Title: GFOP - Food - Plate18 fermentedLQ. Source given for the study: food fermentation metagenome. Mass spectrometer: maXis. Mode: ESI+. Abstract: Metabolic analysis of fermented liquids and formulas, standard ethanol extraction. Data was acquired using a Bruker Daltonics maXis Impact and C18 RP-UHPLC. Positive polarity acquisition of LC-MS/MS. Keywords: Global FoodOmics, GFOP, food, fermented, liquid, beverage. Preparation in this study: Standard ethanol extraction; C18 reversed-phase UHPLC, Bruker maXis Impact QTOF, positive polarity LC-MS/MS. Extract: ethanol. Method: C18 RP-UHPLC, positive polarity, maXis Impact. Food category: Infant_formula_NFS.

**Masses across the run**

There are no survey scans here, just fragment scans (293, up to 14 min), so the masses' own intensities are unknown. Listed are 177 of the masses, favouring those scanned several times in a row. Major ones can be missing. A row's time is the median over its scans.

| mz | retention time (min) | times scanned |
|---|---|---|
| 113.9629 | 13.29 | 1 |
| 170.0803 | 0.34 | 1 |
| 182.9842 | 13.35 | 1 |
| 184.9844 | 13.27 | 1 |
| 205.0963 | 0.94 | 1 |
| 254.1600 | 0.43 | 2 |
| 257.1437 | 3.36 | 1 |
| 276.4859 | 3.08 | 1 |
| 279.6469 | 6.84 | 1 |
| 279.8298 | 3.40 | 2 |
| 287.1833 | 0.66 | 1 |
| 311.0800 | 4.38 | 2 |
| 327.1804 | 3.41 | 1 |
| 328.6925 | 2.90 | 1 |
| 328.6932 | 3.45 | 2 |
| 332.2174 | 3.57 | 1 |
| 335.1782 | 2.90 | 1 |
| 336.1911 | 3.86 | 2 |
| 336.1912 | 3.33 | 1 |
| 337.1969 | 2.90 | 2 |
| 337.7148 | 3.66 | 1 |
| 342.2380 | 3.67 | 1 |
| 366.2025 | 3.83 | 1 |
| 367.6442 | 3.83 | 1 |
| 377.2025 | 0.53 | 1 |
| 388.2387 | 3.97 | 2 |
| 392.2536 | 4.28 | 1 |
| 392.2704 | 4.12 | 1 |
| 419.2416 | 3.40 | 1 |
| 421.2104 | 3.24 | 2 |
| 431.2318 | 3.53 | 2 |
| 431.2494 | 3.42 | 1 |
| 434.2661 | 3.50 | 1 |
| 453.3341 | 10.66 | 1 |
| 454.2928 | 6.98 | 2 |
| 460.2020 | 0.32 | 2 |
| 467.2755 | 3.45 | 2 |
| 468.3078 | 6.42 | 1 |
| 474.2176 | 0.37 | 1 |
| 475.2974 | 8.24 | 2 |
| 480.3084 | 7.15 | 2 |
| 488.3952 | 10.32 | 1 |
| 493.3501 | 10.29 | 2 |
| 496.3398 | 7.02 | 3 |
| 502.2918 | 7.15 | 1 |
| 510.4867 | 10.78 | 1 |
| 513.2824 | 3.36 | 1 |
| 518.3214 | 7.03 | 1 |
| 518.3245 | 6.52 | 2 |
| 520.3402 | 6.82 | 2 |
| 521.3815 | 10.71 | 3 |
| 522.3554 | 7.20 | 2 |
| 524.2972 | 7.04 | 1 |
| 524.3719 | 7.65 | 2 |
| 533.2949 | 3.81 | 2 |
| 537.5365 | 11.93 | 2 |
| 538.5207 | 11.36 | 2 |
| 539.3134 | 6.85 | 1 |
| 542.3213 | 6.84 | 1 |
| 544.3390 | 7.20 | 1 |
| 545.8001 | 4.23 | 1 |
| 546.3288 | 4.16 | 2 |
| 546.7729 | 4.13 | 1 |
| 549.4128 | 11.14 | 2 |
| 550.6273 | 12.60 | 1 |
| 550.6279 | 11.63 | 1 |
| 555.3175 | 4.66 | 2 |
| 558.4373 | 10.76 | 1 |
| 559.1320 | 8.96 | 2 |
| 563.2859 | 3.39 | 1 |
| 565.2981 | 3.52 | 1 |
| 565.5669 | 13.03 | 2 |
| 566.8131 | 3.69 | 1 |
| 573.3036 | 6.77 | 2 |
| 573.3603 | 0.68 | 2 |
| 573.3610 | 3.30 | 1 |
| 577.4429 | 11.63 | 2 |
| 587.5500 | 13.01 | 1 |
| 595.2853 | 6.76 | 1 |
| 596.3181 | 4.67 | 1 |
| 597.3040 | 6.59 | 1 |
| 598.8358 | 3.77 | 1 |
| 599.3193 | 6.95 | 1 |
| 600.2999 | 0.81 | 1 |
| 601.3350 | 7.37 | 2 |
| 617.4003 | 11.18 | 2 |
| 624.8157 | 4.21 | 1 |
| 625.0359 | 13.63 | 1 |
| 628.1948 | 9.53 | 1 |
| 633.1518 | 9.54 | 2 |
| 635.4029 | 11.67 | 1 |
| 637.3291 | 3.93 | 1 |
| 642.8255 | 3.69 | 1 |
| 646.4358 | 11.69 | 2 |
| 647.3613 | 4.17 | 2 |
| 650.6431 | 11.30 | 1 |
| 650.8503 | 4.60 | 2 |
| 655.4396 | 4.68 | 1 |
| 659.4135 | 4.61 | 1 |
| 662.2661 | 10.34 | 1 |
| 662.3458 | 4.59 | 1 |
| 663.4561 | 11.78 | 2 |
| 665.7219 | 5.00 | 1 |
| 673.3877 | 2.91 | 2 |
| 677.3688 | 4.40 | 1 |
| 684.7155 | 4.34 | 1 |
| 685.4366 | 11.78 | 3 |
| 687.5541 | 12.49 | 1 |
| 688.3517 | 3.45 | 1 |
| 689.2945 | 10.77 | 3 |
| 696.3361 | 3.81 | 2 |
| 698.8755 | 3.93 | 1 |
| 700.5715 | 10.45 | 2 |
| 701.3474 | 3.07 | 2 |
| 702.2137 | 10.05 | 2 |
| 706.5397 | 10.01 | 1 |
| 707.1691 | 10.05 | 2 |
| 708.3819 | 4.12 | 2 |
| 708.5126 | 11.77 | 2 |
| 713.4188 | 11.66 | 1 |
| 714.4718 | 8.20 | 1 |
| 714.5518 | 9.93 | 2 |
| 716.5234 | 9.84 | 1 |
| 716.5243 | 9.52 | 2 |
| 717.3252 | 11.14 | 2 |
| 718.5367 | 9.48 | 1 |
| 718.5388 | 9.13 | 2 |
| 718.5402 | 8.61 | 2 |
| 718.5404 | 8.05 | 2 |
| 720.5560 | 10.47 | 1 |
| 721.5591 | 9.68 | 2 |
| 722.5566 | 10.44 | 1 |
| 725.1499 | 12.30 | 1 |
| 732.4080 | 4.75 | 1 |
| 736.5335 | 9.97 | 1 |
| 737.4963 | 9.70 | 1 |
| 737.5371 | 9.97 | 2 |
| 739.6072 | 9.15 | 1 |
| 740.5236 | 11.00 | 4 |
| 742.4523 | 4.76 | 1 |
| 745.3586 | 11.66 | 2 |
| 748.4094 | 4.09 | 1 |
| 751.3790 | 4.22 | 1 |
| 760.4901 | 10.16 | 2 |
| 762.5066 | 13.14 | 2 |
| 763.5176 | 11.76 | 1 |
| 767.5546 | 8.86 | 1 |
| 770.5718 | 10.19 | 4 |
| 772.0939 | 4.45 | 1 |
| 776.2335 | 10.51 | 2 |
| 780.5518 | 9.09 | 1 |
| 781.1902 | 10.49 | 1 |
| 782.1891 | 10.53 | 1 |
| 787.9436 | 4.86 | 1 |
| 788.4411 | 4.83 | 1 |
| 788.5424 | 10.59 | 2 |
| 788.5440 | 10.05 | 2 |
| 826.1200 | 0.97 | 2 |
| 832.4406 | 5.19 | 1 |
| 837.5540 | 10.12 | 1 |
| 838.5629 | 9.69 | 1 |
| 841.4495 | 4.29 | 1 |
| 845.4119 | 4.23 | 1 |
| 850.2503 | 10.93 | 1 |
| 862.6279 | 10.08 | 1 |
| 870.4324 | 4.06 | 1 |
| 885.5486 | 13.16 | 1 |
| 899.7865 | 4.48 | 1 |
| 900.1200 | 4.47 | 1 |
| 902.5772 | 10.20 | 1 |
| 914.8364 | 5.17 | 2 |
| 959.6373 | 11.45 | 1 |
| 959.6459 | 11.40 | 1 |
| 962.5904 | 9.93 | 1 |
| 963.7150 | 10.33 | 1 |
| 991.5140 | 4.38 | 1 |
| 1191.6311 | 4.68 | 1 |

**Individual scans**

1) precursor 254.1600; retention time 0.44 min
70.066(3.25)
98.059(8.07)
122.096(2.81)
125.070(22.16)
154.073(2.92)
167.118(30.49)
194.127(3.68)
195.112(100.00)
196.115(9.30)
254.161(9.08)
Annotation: Tentatively Verpacamide A, NC(N)=NCCCC1NC(=O)C2CCCN2C1=O or a related isomer (C11H19N5O2, [M+H]+). (p = 0.68). Likely class: Carboxylic acids and derivatives.
Annotated peaks: 98.059: C5H8NO+; 125.070: C6H9N2O+; 167.118: C9H15N2O+ (C2H5N3O lost); 195.112: C10H15N2O2+ (CH5N3 lost); 254.161: C11H20N5O2+ precursor

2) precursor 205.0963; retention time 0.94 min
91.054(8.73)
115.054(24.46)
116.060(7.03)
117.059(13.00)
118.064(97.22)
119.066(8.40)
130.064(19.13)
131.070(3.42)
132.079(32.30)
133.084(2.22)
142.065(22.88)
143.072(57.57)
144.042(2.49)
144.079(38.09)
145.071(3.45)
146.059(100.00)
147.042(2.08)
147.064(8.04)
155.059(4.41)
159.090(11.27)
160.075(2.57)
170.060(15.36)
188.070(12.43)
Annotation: [M+H]+ of Tryptophan (C11H12N2O2); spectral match. NC(Cc1c[nH]c2ccccc12)C(=O)O. Compound class: Organoheterocyclic compounds / Indoles and derivatives.
Annotated peaks: 91.054: C7H7+; 115.054: C9H7+ (C2H6N2O2 lost); 118.064: C8H8N+ (C3H5NO2 lost); 130.064: C9H8N+ indolylmethyl (quinolinium); 132.079: C9H10N+ (C2H3NO2 lost); 142.065: C10H8N+ (CH5NO2 lost); 144.079: C10H10N+ (CH3NO2 lost); 146.059: C9H8NO+ (C2H5NO lost); 159.090: C10H11N2+ tryptophan immonium; 170.060: C11H8NO+ (H2O + NH3 lost); 188.070: C11H10NO2+ (NH3 lost)

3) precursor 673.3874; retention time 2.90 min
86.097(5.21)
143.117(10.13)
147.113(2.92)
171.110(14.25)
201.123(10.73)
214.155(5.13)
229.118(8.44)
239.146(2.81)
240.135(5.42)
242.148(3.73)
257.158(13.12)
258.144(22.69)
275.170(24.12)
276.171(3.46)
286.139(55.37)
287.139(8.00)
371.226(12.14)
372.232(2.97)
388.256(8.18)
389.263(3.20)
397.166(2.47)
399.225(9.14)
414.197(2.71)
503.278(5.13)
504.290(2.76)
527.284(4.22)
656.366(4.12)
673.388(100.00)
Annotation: Tentatively CCC(C)C(NC(=O)C(CC(=O)O)NC(=O)C(CC(C)C)NC(=O)CN)C(=O)NC(CCC(N)=O)C(=O)NC(CCCCN)C(=O)O or a related isomer (C29H52N8O10, [M+H]+). (p = 0.52). Likely class: Carboxylic acids and derivatives.
Candidates for C29H52N8O10 [M+H]+, with the chance of each: CCC(C)C(NC(=O)C(CC(=O)O)NC(=O)C(CC(C)C)NC(=O)CN)C(=O)NC(CCC(N)=O)C(=O)NC(CCCCN)C(=O)O (0.35); something else (0.65)
Annotated peaks: 86.097: C5H12N+; 143.117: C7H15N2O+; 147.113: C6H15N2O2+; 201.123: C9H17N2O3+; 242.148: C11H20N3O3+; 287.139: C16H19N2O3+; 397.166: C12H25N6O9+; 399.225: C18H31N4O6+; 414.197: C17H28N5O7+; 673.388: C29H53N8O10+ precursor

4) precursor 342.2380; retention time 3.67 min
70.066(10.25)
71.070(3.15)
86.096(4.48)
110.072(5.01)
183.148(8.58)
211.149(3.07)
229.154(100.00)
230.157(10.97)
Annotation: diprotin A, C17H31N3O4, [M+H]+, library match (level 2). SMILES CCC(C)C(N)C(=O)N1CCCC1C(=O)NC(C(=O)O)C(C)CC Regioisomers cannot be ruled out by MS2. Compound class: Carboxylic acids and derivatives.
Annotated peaks: 86.096: C5H12N+; 183.148: C10H19N2O+; 211.149: C16H19+; 229.154: C11H21N2O3+

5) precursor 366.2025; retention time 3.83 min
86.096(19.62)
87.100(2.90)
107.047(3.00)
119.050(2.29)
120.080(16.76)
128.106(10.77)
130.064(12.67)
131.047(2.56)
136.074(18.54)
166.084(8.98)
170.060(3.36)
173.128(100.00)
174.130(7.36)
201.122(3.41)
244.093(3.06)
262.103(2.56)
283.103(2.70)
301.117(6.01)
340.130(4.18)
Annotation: Tentatively Ser-Leu-Phe, CC(C)CC(NC(=O)C(N)CO)C(=O)NC(Cc1ccccc1)C(=O)O or a related isomer (C18H27N3O5, [M+H]+). (p = 0.52). Likely class: Polypeptides.
Candidates for C18H27N3O5 [M+H]+, with the chance of each: Ser-Leu-Phe, CC(C)CC(NC(=O)C(N)CO)C(=O)NC(Cc1ccccc1)C(=O)O (0.26); Ser-Ile-Phe, CCC(C)C(NC(=O)C(N)CO)C(=O)NC(Cc1ccccc1)C(=O)O (0.07); something else (0.67)
Annotated peaks: 86.096: C5H12N+; 120.080: C8H10N+; 128.106: C7H14NO+; 130.064: C9H8N+; 136.074: C8H10NO+; 166.084: C9H12NO2+; 173.128: C8H17N2O2+

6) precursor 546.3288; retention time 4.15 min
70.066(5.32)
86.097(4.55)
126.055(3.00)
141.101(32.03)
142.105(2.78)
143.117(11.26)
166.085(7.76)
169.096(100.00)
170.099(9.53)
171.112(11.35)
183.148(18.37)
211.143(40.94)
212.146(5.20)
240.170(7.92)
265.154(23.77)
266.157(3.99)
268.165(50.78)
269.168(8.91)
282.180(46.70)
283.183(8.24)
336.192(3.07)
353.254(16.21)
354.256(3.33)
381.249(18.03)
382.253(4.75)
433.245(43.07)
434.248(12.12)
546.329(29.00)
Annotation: Tentatively CCC(C)C(N)C(=O)N1CCCC1C(=O)NC(C)C(=O)NC(C(=O)NC(Cc1ccccc1)C(=O)O)C(C)C or a related isomer (C28H43N5O6, [M+H]+). (p = 0.52). Likely class: Polypeptides.
Candidates for C28H43N5O6 [M+H]+, with the chance of each: CCC(C)C(N)C(=O)N1CCCC1C(=O)NC(C)C(=O)NC(C(=O)NC(Cc1ccccc1)C(=O)O)C(C)C (0.41); CC(C)CC(N)C(=O)N1CCCC1C(=O)NC(C)C(=O)NC(C(=O)NC(Cc1ccccc1)C(=O)O)C(C)C (in silico) (0.04); something else (0.55)
Annotated peaks: 70.066: C4H8N+; 86.097: C5H12N+; 141.101: C7H13N2O+; 143.117: C7H15N2O+; 166.085: C9H12NO2+; 169.096: C8H13N2O2+; 171.112: C8H15N2O2+; 183.148: C10H19N2O+; 211.143: C11H19N2O2+; 240.170: C12H22N3O2+; 265.154: C14H21N2O3+; 268.165: C13H22N3O3+; 282.180: C14H24N3O3+; 353.254: C18H33N4O3+; 546.329: C28H44N5O6+ precursor

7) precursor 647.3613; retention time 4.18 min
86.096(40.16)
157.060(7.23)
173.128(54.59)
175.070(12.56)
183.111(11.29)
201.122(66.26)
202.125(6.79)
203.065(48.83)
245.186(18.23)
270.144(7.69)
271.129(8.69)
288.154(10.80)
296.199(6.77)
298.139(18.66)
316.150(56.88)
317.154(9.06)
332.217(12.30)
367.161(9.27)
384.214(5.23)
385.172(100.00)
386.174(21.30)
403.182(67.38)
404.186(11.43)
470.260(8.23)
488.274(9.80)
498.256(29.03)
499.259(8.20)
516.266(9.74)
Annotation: Tentatively CCC(C)C(NC(=O)C(CC(=O)O)NC(=O)C(N)CO)C(=O)NC(CO)C(=O)NC(CC(C)C)C(=O)NC(CC(C)C)C(=O)O or a related isomer (C28H50N6O11, [M+H]+). (p = 0.51).
Annotated peaks: 86.096: C5H12N+; 157.060: C6H9N2O3+; 173.128: C8H17N2O2+; 175.070: C6H11N2O4+; 201.122: C9H17N2O3+; 245.186: C12H25N2O3+; 270.144: C12H20N3O4+; 288.154: C12H22N3O5+; 296.199: C20H26NO+; 298.139: C13H20N3O5+; 316.150: C13H22N3O6+; 332.217: C15H30N3O5+; 384.214: C18H30N3O6+; 403.182: C16H27N4O8+; 488.274: C26H38N3O6+

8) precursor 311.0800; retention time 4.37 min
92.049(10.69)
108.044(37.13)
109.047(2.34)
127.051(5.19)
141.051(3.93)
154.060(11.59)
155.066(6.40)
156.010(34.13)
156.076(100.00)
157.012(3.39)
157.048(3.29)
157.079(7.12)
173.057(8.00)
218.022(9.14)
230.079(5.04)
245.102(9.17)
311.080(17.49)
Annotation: [M+H]+ of C12H14N4O4S, probably Sulfadimethoxine, COc1cc(NS(=O)(=O)c2ccc(N)cc2)nc(OC)n1. (p = 0.79). Likely class: Benzene and substituted derivatives.
Candidates for C12H14N4O4S [M+H]+, with the chance of each: Sulfadimethoxine, COc1cc(NS(=O)(=O)c2ccc(N)cc2)nc(OC)n1 (0.79); sulphamoprine, COc1cc(OC)nc(NS(=O)(=O)c2ccc(N)cc2)n1 (0.09); Sulfadoxine, COc1ncnc(NS(=O)(=O)c2ccc(N)cc2)c1OC (0.05); something else (0.07)
Annotated peaks: 92.049: C6H6N+; 108.044: C6H6NO+; 127.051: C5H7N2O2+; 154.060: C6H8N3O2+; 156.076: C6H10N3O2+; 218.022: C6H8N3O4S+ (C6H7N lost); 245.102: C12H13N4O2+ (H2O2S lost); 311.080: C12H15N4O4S+ precursor

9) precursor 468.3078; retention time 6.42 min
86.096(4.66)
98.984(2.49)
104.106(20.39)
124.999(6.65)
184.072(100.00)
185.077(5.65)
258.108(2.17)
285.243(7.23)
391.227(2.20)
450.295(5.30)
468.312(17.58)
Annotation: lysophosphatidylcholine; LPC 14:0; C22H46NO7P; [M+H]+.
Annotated peaks: 86.096: C5H12N+; 104.106: C5H14NO+; 124.999: C2H6O4P+; 184.072: C5H15NO4P+; 285.243: C17H33O3+; 450.295: C22H45NO6P+ (H2O lost); 468.312: C22H47NO7P+ precursor

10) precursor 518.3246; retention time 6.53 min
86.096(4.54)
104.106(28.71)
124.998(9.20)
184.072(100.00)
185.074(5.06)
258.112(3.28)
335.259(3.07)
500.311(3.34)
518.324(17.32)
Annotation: lysophosphatidylcholine; LPC 18:3; C26H48NO7P; [M+H]+.
Annotated peaks: 86.096: C5H12N+; 104.106: C5H14NO+; 124.998: C2H6O4P+; 184.072: C5H15NO4P+; 518.324: C26H49NO7P+ precursor

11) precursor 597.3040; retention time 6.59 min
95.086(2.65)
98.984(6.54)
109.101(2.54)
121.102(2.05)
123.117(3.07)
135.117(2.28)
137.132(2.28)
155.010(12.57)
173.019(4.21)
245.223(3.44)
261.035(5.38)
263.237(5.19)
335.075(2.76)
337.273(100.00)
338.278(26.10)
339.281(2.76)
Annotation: Tentatively the lipid LPI 18:2 (C27H49O12P, [M+H]+). (p = 0.67).
Annotated peaks: 98.984: H4O4P+; 155.010: C3H8O5P+; 173.019: C3H10O6P+; 261.035: C6H14O9P+; 263.237: C18H31O+; 337.273: C21H37O3+

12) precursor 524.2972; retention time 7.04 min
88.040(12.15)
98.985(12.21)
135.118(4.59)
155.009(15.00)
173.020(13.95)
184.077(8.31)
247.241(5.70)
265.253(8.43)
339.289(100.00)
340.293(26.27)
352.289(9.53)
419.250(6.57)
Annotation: Level 3: C24H46NO9P | [M+H]+ | LPS 18:1 or isomer. Double-bond position and branching are not determined. Class: lysophosphatidylserine.
Annotated peaks: 88.040: C3H6NO2+; 98.985: H4O4P+; 155.009: C3H8O5P+; 173.020: C3H10O6P+; 265.253: C18H33O+; 339.289: C21H39O3+

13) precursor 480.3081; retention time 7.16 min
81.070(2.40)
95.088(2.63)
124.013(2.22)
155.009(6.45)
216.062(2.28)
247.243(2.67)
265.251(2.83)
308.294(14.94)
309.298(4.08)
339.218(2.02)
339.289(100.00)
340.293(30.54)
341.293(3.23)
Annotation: lysophosphatidylethanolamine; LPE 18:1; C23H46NO7P; [M+H]+.
Annotated peaks: 155.009: C3H8O5P+; 308.294: C20H38NO+; 339.289: C21H39O3+

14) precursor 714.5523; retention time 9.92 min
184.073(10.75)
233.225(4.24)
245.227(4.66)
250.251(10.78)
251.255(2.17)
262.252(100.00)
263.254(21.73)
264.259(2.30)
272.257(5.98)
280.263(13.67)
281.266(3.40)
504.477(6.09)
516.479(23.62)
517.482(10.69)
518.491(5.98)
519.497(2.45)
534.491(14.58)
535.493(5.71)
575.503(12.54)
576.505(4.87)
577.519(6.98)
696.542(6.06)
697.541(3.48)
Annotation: Tentatively the lipid HexCer 34:2;O3 (C40H75NO9, [M+H]+). (p = 0.52).
Annotated peaks: 233.225: C17H29+; 245.227: C18H29+; 250.251: C17H32N+; 262.252: C18H32N+; 272.257: C16H34NO2+; 280.263: C18H34NO+; 504.477: C33H62NO2+; 516.479: C34H62NO2+; 518.491: C34H64NO2+; 575.503: C37H67O4+; 577.519: C37H69O4+; 696.542: C40H74NO8+ (H2O lost)

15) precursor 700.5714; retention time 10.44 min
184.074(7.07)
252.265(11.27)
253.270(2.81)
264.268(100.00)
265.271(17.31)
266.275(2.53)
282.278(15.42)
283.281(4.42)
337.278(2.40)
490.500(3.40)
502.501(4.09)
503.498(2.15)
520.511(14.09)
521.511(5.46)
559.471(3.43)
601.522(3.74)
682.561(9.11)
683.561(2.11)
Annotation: The fragments point to hexosylceramide: HexCer 18:1;O2/16:0, C40H77NO8, [M+H]+.
Annotated peaks: 264.268: C18H34N+; 282.278: C18H36NO+; 682.561: C40H76NO7+ (H2O lost)

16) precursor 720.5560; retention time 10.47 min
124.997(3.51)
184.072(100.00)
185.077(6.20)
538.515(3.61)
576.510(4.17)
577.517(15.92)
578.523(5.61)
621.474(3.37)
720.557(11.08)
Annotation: [M+H]+ of PC 31:0, C39H78NO8P (rule-based lipid annotation).
Annotated peaks: 184.072: C5H15NO4P+; 576.510: C33H71NO4P+; 577.517: C37H69O4+; 720.557: C39H79NO8P+ precursor

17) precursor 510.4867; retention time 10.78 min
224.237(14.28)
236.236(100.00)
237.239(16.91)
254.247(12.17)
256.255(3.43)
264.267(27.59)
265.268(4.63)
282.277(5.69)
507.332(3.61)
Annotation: Tentatively the lipid Cer 32:1;O2 (C32H63NO3, [M+H]+). (p = 0.61).
Annotated peaks: 224.237: C15H30N+; 236.236: C16H30N+; 254.247: C16H32NO+; 264.267: C18H34N+; 282.277: C18H36NO+

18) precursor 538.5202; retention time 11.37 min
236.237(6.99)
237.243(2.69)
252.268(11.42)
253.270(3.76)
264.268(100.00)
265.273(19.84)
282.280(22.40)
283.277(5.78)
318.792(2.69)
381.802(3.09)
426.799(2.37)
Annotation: Fragments are those of a ceramide. Mass fits Cer 18:1;O2/16:0, C34H67NO3, as [M+H]+.
Annotated peaks: 236.237: C16H30N+; 252.268: C17H34N+; 264.268: C18H34N+; 282.280: C18H36NO+

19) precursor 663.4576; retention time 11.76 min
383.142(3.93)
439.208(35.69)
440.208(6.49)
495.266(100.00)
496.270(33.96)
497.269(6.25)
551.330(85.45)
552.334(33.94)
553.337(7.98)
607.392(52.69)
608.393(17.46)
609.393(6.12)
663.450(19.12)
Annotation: [M+H]+ of Tris(2,4-di-tert-butylphenyl)phosphate (C42H63O4P); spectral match. CC(C)(C)c1ccc(OP(=O)(Oc2ccc(C(C)(C)C)cc2C(C)(C)C)Oc2ccc(C(C)(C)C)cc2C(C)(C)C)c(C(C)(C)C)c1. Class: Organic phosphoric acids and derivatives.
Annotated peaks: 383.142: C22H24O4P+; 495.266: C30H40O4P+; 551.330: C34H48O4P+; 607.392: C38H56O4P+ (C4H8 lost); 663.450: C42H64O4P+ precursor

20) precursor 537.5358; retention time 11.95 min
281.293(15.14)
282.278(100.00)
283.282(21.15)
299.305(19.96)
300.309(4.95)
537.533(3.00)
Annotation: Tentatively N-[2-(hexadecanoylamino)ethyl]hexadecanamide, CCCCCCCCCCCCCCCC(=O)NCCNC(=O)CCCCCCCCCCCCCCC or a related isomer (C34H68N2O2, [M+H]+). (p = 0.68). Likely class: Fatty Acyls.
Annotated peaks: 281.293: C18H37N2+; 282.278: C18H36NO+; 299.305: C18H39N2O+; 537.533: C34H69N2O2+ precursor

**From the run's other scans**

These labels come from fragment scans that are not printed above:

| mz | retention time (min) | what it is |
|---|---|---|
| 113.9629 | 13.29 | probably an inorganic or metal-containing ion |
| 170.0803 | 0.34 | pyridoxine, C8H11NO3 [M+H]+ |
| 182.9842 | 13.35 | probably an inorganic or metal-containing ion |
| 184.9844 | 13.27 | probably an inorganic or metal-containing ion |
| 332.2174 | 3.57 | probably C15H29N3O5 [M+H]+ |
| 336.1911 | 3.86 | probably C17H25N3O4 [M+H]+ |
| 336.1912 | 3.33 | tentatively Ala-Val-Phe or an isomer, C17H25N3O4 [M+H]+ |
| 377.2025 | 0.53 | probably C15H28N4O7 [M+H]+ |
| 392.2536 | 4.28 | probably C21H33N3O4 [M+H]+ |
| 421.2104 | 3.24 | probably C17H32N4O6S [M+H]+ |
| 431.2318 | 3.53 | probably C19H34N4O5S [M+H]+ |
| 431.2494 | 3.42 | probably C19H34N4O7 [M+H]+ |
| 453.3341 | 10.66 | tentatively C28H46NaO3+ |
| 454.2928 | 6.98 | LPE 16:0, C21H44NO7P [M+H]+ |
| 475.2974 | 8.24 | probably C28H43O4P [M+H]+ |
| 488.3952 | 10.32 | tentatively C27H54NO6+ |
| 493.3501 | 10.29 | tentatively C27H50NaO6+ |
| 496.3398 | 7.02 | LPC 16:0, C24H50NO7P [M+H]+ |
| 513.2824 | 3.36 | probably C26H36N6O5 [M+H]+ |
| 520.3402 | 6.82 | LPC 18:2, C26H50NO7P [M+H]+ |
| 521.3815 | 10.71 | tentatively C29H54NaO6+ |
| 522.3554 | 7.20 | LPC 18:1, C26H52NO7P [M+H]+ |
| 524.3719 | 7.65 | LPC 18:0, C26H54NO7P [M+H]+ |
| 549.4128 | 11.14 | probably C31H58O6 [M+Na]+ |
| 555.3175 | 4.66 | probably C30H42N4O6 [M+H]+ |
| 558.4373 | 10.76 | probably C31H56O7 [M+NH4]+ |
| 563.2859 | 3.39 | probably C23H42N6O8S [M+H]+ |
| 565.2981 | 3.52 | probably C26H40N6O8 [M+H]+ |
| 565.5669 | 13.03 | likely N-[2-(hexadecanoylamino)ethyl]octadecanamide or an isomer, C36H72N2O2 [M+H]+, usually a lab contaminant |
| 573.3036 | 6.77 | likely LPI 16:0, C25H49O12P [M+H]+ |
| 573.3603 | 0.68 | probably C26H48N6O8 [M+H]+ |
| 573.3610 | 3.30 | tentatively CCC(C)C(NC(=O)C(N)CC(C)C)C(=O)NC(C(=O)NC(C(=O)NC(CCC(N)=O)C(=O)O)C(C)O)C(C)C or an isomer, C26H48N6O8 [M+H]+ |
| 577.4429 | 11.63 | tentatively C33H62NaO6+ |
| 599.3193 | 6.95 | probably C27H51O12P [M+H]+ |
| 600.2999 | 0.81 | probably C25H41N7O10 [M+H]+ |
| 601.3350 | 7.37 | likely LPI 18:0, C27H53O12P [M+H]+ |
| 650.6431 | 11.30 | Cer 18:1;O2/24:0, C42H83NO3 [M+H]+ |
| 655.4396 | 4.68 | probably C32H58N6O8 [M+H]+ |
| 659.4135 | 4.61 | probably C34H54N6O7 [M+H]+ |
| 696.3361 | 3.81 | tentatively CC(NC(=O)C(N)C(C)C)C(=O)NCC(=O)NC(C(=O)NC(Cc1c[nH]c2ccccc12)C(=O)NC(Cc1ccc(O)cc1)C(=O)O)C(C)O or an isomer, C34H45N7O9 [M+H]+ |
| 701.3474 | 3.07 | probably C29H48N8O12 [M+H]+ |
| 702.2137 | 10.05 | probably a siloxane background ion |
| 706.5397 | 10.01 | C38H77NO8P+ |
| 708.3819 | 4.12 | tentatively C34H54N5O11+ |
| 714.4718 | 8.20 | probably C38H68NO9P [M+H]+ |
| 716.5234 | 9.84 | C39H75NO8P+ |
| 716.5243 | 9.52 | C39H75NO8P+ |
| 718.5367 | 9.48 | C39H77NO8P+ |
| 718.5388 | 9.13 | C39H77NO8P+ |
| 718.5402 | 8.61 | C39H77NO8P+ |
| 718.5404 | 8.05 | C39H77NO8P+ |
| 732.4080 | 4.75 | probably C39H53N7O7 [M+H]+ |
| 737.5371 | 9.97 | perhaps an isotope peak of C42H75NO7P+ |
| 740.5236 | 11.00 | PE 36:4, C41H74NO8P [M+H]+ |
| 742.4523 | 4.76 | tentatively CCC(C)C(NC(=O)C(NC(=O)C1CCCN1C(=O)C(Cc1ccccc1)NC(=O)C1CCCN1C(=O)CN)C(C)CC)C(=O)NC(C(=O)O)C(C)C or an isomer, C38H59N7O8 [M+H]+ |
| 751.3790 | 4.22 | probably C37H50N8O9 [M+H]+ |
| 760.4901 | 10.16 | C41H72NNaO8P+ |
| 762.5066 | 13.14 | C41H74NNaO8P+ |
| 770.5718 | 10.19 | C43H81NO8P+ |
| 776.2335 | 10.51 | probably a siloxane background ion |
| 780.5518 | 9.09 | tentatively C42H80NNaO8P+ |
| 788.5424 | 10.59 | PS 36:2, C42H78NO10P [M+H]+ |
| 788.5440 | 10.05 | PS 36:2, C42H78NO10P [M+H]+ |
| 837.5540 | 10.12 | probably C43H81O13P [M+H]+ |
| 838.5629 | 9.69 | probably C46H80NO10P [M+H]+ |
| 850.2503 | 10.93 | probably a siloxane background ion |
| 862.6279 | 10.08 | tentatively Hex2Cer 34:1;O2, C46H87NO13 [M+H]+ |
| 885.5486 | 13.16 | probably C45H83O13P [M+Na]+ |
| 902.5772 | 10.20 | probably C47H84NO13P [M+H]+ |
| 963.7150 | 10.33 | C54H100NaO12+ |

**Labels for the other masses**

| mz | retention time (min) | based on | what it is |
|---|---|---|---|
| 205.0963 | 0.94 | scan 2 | putatively Tryptophan, C11H12N2O2 [M+H]+ |
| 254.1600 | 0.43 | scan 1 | tentatively Verpacamide A or an isomer, C11H19N5O2 [M+H]+ |
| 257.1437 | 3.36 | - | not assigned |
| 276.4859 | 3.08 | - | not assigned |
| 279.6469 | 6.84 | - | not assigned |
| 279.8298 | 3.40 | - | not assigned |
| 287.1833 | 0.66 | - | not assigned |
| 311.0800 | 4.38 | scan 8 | likely Sulfadimethoxine, C12H14N4O4S [M+H]+, often an added standard |
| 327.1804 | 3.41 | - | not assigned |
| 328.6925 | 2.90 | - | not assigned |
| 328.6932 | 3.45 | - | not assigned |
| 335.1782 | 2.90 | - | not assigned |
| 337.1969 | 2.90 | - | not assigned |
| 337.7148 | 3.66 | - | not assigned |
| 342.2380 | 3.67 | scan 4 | putatively diprotin A or an isomer, C17H31N3O4 [M+H]+ |
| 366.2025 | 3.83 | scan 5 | tentatively Ser-Leu-Phe or an isomer, C18H27N3O5 [M+H]+ |
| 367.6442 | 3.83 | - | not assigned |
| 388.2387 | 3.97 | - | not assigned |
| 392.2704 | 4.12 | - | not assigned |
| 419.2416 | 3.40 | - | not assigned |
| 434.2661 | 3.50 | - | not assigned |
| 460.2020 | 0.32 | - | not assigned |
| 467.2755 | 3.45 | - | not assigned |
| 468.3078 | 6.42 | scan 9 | LPC 14:0, C22H46NO7P [M+H]+ |
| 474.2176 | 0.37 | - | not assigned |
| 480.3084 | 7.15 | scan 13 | LPE 18:1, C23H46NO7P [M+H]+ |
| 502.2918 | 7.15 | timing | probably [M+Na]+ of the molecule that gives 480.3084 (LPE 18:1) |
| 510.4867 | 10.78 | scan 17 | tentatively Cer 32:1;O2, C32H63NO3 [M+H]+ |
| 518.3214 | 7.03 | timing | probably [M+Na]+ of the molecule that gives 496.3398 (LPC 16:0) |
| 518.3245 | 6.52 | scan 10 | LPC 18:3, C26H48NO7P [M+H]+ |
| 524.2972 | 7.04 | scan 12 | tentatively LPS 18:1 or an isomer, C24H46NO9P [M+H]+ |
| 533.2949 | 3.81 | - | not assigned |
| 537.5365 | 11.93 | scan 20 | tentatively N-[2-(hexadecanoylamino)ethyl]hexadecanamide or an isomer, C34H68N2O2 [M+H]+, usually a lab contaminant |
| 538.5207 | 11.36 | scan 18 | Cer 18:1;O2/16:0, C34H67NO3 [M+H]+ |
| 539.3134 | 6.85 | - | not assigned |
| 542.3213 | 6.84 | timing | probably [M+Na]+ of the molecule that gives 520.3402 (LPC 18:2) |
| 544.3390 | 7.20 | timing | probably [M+Na]+ of the molecule that gives 522.3554 (LPC 18:1) |
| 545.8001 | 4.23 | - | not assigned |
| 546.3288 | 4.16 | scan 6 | tentatively CCC(C)C(N)C(=O)N1CCCC1C(=O)NC(C)C(=O)NC(C(=O)NC(Cc1ccccc1)C(=O)O)C(C)C or an isomer, C28H43N5O6 [M+H]+ |
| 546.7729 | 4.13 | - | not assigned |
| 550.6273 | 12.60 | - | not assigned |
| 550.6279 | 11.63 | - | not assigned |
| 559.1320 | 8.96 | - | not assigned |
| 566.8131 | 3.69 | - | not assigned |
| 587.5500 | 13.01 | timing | probably [M+Na]+ of the molecule that gives 565.5669 (likely N-[2-(hexadecanoylamino)ethyl]octadecanamide or an isomer), usually a lab contaminant |
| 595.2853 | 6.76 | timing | probably [M+Na]+ of the molecule that gives 573.3036 (likely LPI 16:0) |
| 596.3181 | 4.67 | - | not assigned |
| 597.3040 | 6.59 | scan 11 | tentatively LPI 18:2, C27H49O12P [M+H]+ |
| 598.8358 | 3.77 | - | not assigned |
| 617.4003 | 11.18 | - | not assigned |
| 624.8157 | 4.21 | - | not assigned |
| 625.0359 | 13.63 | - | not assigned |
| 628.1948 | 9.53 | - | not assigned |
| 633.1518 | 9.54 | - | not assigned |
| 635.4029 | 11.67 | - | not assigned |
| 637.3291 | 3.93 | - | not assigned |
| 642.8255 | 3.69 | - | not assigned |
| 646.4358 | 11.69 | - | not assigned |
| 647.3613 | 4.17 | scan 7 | tentatively CCC(C)C(NC(=O)C(CC(=O)O)NC(=O)C(N)CO)C(=O)NC(CO)C(=O)NC(CC(C)C)C(=O)NC(CC(C)C)C(=O)O or an isomer, C28H50N6O11 [M+H]+ |
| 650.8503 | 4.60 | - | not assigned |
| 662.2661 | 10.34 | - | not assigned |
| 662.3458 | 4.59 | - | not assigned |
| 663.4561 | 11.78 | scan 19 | putatively Tris(2,4-di-tert-butylphenyl)phosphate, C42H63O4P [M+H]+, usually a lab contaminant |
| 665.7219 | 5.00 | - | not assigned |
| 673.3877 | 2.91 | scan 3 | tentatively CCC(C)C(NC(=O)C(CC(=O)O)NC(=O)C(CC(C)C)NC(=O)CN)C(=O)NC(CCC(N)=O)C(=O)NC(CCCCN)C(=O)O or an isomer, C29H52N8O10 [M+H]+ |
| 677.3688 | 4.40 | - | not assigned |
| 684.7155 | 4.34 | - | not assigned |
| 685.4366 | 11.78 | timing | probably [M+Na]+ of the molecule that gives 663.4561 (putatively Tris(2,4-di-tert-butylphenyl)phosphate), usually a lab contaminant |
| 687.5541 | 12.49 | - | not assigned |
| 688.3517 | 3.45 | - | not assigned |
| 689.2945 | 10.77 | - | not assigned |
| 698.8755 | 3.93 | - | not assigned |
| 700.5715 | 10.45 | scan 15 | HexCer 18:1;O2/16:0, C40H77NO8 [M+H]+ |
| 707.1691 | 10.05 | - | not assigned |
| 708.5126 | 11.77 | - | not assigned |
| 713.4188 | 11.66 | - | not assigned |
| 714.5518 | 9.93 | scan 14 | tentatively HexCer 34:2;O3, C40H75NO9 [M+H]+ |
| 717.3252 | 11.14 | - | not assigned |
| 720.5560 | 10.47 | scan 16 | PC 31:0, C39H78NO8P [M+H]+ |
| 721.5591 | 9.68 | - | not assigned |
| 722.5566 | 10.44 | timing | probably [M+Na]+ of the molecule that gives 700.5715 (HexCer 18:1;O2/16:0) |
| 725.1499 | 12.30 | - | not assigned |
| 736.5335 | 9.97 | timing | probably [M+Na]+ of the molecule that gives 714.5518 (tentatively HexCer 34:2;O3) |
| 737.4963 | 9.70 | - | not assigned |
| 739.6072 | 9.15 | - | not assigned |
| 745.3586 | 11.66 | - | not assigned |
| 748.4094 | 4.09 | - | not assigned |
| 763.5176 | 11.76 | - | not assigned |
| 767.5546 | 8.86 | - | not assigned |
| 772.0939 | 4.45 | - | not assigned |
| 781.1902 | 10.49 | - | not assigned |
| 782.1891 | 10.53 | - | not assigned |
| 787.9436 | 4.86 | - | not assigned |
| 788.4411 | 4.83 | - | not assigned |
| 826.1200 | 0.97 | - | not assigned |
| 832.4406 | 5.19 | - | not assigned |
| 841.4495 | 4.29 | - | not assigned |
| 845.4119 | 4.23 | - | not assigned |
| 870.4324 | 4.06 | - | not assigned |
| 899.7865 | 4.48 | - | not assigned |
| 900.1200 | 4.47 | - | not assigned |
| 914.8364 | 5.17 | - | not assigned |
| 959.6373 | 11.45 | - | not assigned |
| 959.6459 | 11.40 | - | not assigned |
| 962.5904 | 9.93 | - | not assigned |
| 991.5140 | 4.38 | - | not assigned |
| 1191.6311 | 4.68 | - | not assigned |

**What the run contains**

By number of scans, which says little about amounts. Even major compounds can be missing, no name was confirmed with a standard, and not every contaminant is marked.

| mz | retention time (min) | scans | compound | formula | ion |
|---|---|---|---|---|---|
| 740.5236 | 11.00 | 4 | PE 36:4 | C41H74NO8P | [M+H]+ |
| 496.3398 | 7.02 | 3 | LPC 16:0 | C24H50NO7P | [M+H]+ |
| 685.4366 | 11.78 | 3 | putatively Tris(2,4-di-tert-butylphenyl)phosphate, usually a lab contaminant | C42H63O4P | probably [M+Na]+ |
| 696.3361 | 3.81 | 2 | tentatively CC(NC(=O)C(N)C(C)C)C(=O)NCC(=O)NC(C(=O)NC(Cc1c[nH]c2ccccc12)C(=O)NC(Cc1ccc(O)cc1)C(=O)O)C(C)O or an isomer | C34H45N7O9 | [M+H]+ |
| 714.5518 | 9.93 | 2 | tentatively HexCer 34:2;O3 | C40H75NO9 | [M+H]+ |
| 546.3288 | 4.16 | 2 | tentatively CCC(C)C(N)C(=O)N1CCCC1C(=O)NC(C)C(=O)NC(C(=O)NC(Cc1ccccc1)C(=O)O)C(C)C or an isomer | C28H43N5O6 | [M+H]+ |
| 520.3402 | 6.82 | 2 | LPC 18:2 | C26H50NO7P | [M+H]+ |
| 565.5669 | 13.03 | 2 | likely N-[2-(hexadecanoylamino)ethyl]octadecanamide or an isomer, usually a lab contaminant | C36H72N2O2 | [M+H]+ |
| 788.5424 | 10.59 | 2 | PS 36:2 | C42H78NO10P | [M+H]+ |
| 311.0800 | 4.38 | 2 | likely Sulfadimethoxine, often an added standard | C12H14N4O4S | [M+H]+ |
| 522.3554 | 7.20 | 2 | LPC 18:1 | C26H52NO7P | [M+H]+ |
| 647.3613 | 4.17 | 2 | tentatively CCC(C)C(NC(=O)C(CC(=O)O)NC(=O)C(N)CO)C(=O)NC(CO)C(=O)NC(CC(C)C)C(=O)NC(CC(C)C)C(=O)O or an isomer | C28H50N6O11 | [M+H]+ |
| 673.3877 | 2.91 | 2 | tentatively CCC(C)C(NC(=O)C(CC(=O)O)NC(=O)C(CC(C)C)NC(=O)CN)C(=O)NC(CCC(N)=O)C(=O)NC(CCCCN)C(=O)O or an isomer | C29H52N8O10 | [M+H]+ |
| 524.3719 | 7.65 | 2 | LPC 18:0 | C26H54NO7P | [M+H]+ |
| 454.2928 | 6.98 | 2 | LPE 16:0 | C21H44NO7P | [M+H]+ |
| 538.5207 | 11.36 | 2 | Cer 18:1;O2/16:0 | C34H67NO3 | [M+H]+ |
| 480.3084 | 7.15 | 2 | LPE 18:1 | C23H46NO7P | [M+H]+ |
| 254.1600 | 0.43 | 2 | tentatively Verpacamide A or an isomer | C11H19N5O2 | [M+H]+ |
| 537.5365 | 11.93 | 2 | tentatively N-[2-(hexadecanoylamino)ethyl]hexadecanamide or an isomer, usually a lab contaminant | C34H68N2O2 | [M+H]+ |
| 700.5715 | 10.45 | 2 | HexCer 18:1;O2/16:0 | C40H77NO8 | [M+H]+ |
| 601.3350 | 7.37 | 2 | likely LPI 18:0 | C27H53O12P | [M+H]+ |
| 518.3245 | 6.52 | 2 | LPC 18:3 | C26H48NO7P | [M+H]+ |
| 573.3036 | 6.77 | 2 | likely LPI 16:0 | C25H49O12P | [M+H]+ |
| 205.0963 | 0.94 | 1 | putatively Tryptophan | C11H12N2O2 | [M+H]+ |
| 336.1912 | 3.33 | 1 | tentatively Ala-Val-Phe or an isomer | C17H25N3O4 | [M+H]+ |
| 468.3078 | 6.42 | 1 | LPC 14:0 | C22H46NO7P | [M+H]+ |
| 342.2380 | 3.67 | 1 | putatively diprotin A or an isomer | C17H31N3O4 | [M+H]+ |
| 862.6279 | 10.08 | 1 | tentatively Hex2Cer 34:1;O2 | C46H87NO13 | [M+H]+ |
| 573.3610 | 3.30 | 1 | tentatively CCC(C)C(NC(=O)C(N)CC(C)C)C(=O)NC(C(=O)NC(C(=O)NC(CCC(N)=O)C(=O)O)C(C)O)C(C)C or an isomer | C26H48N6O8 | [M+H]+ |
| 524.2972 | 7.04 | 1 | tentatively LPS 18:1 or an isomer | C24H46NO9P | [M+H]+ |
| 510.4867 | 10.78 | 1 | tentatively Cer 32:1;O2 | C32H63NO3 | [M+H]+ |
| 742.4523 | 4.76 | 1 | tentatively CCC(C)C(NC(=O)C(NC(=O)C1CCCN1C(=O)C(Cc1ccccc1)NC(=O)C1CCCN1C(=O)CN)C(C)CC)C(=O)NC(C(=O)O)C(C)C or an isomer | C38H59N7O8 | [M+H]+ |
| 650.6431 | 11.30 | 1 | Cer 18:1;O2/24:0 | C42H83NO3 | [M+H]+ |
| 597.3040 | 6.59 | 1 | tentatively LPI 18:2 | C27H49O12P | [M+H]+ |
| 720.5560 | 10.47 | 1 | PC 31:0 | C39H78NO8P | [M+H]+ |
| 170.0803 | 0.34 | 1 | pyridoxine | C8H11NO3 | [M+H]+ |
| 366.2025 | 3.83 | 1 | tentatively Ser-Leu-Phe or an isomer | C18H27N3O5 | [M+H]+ |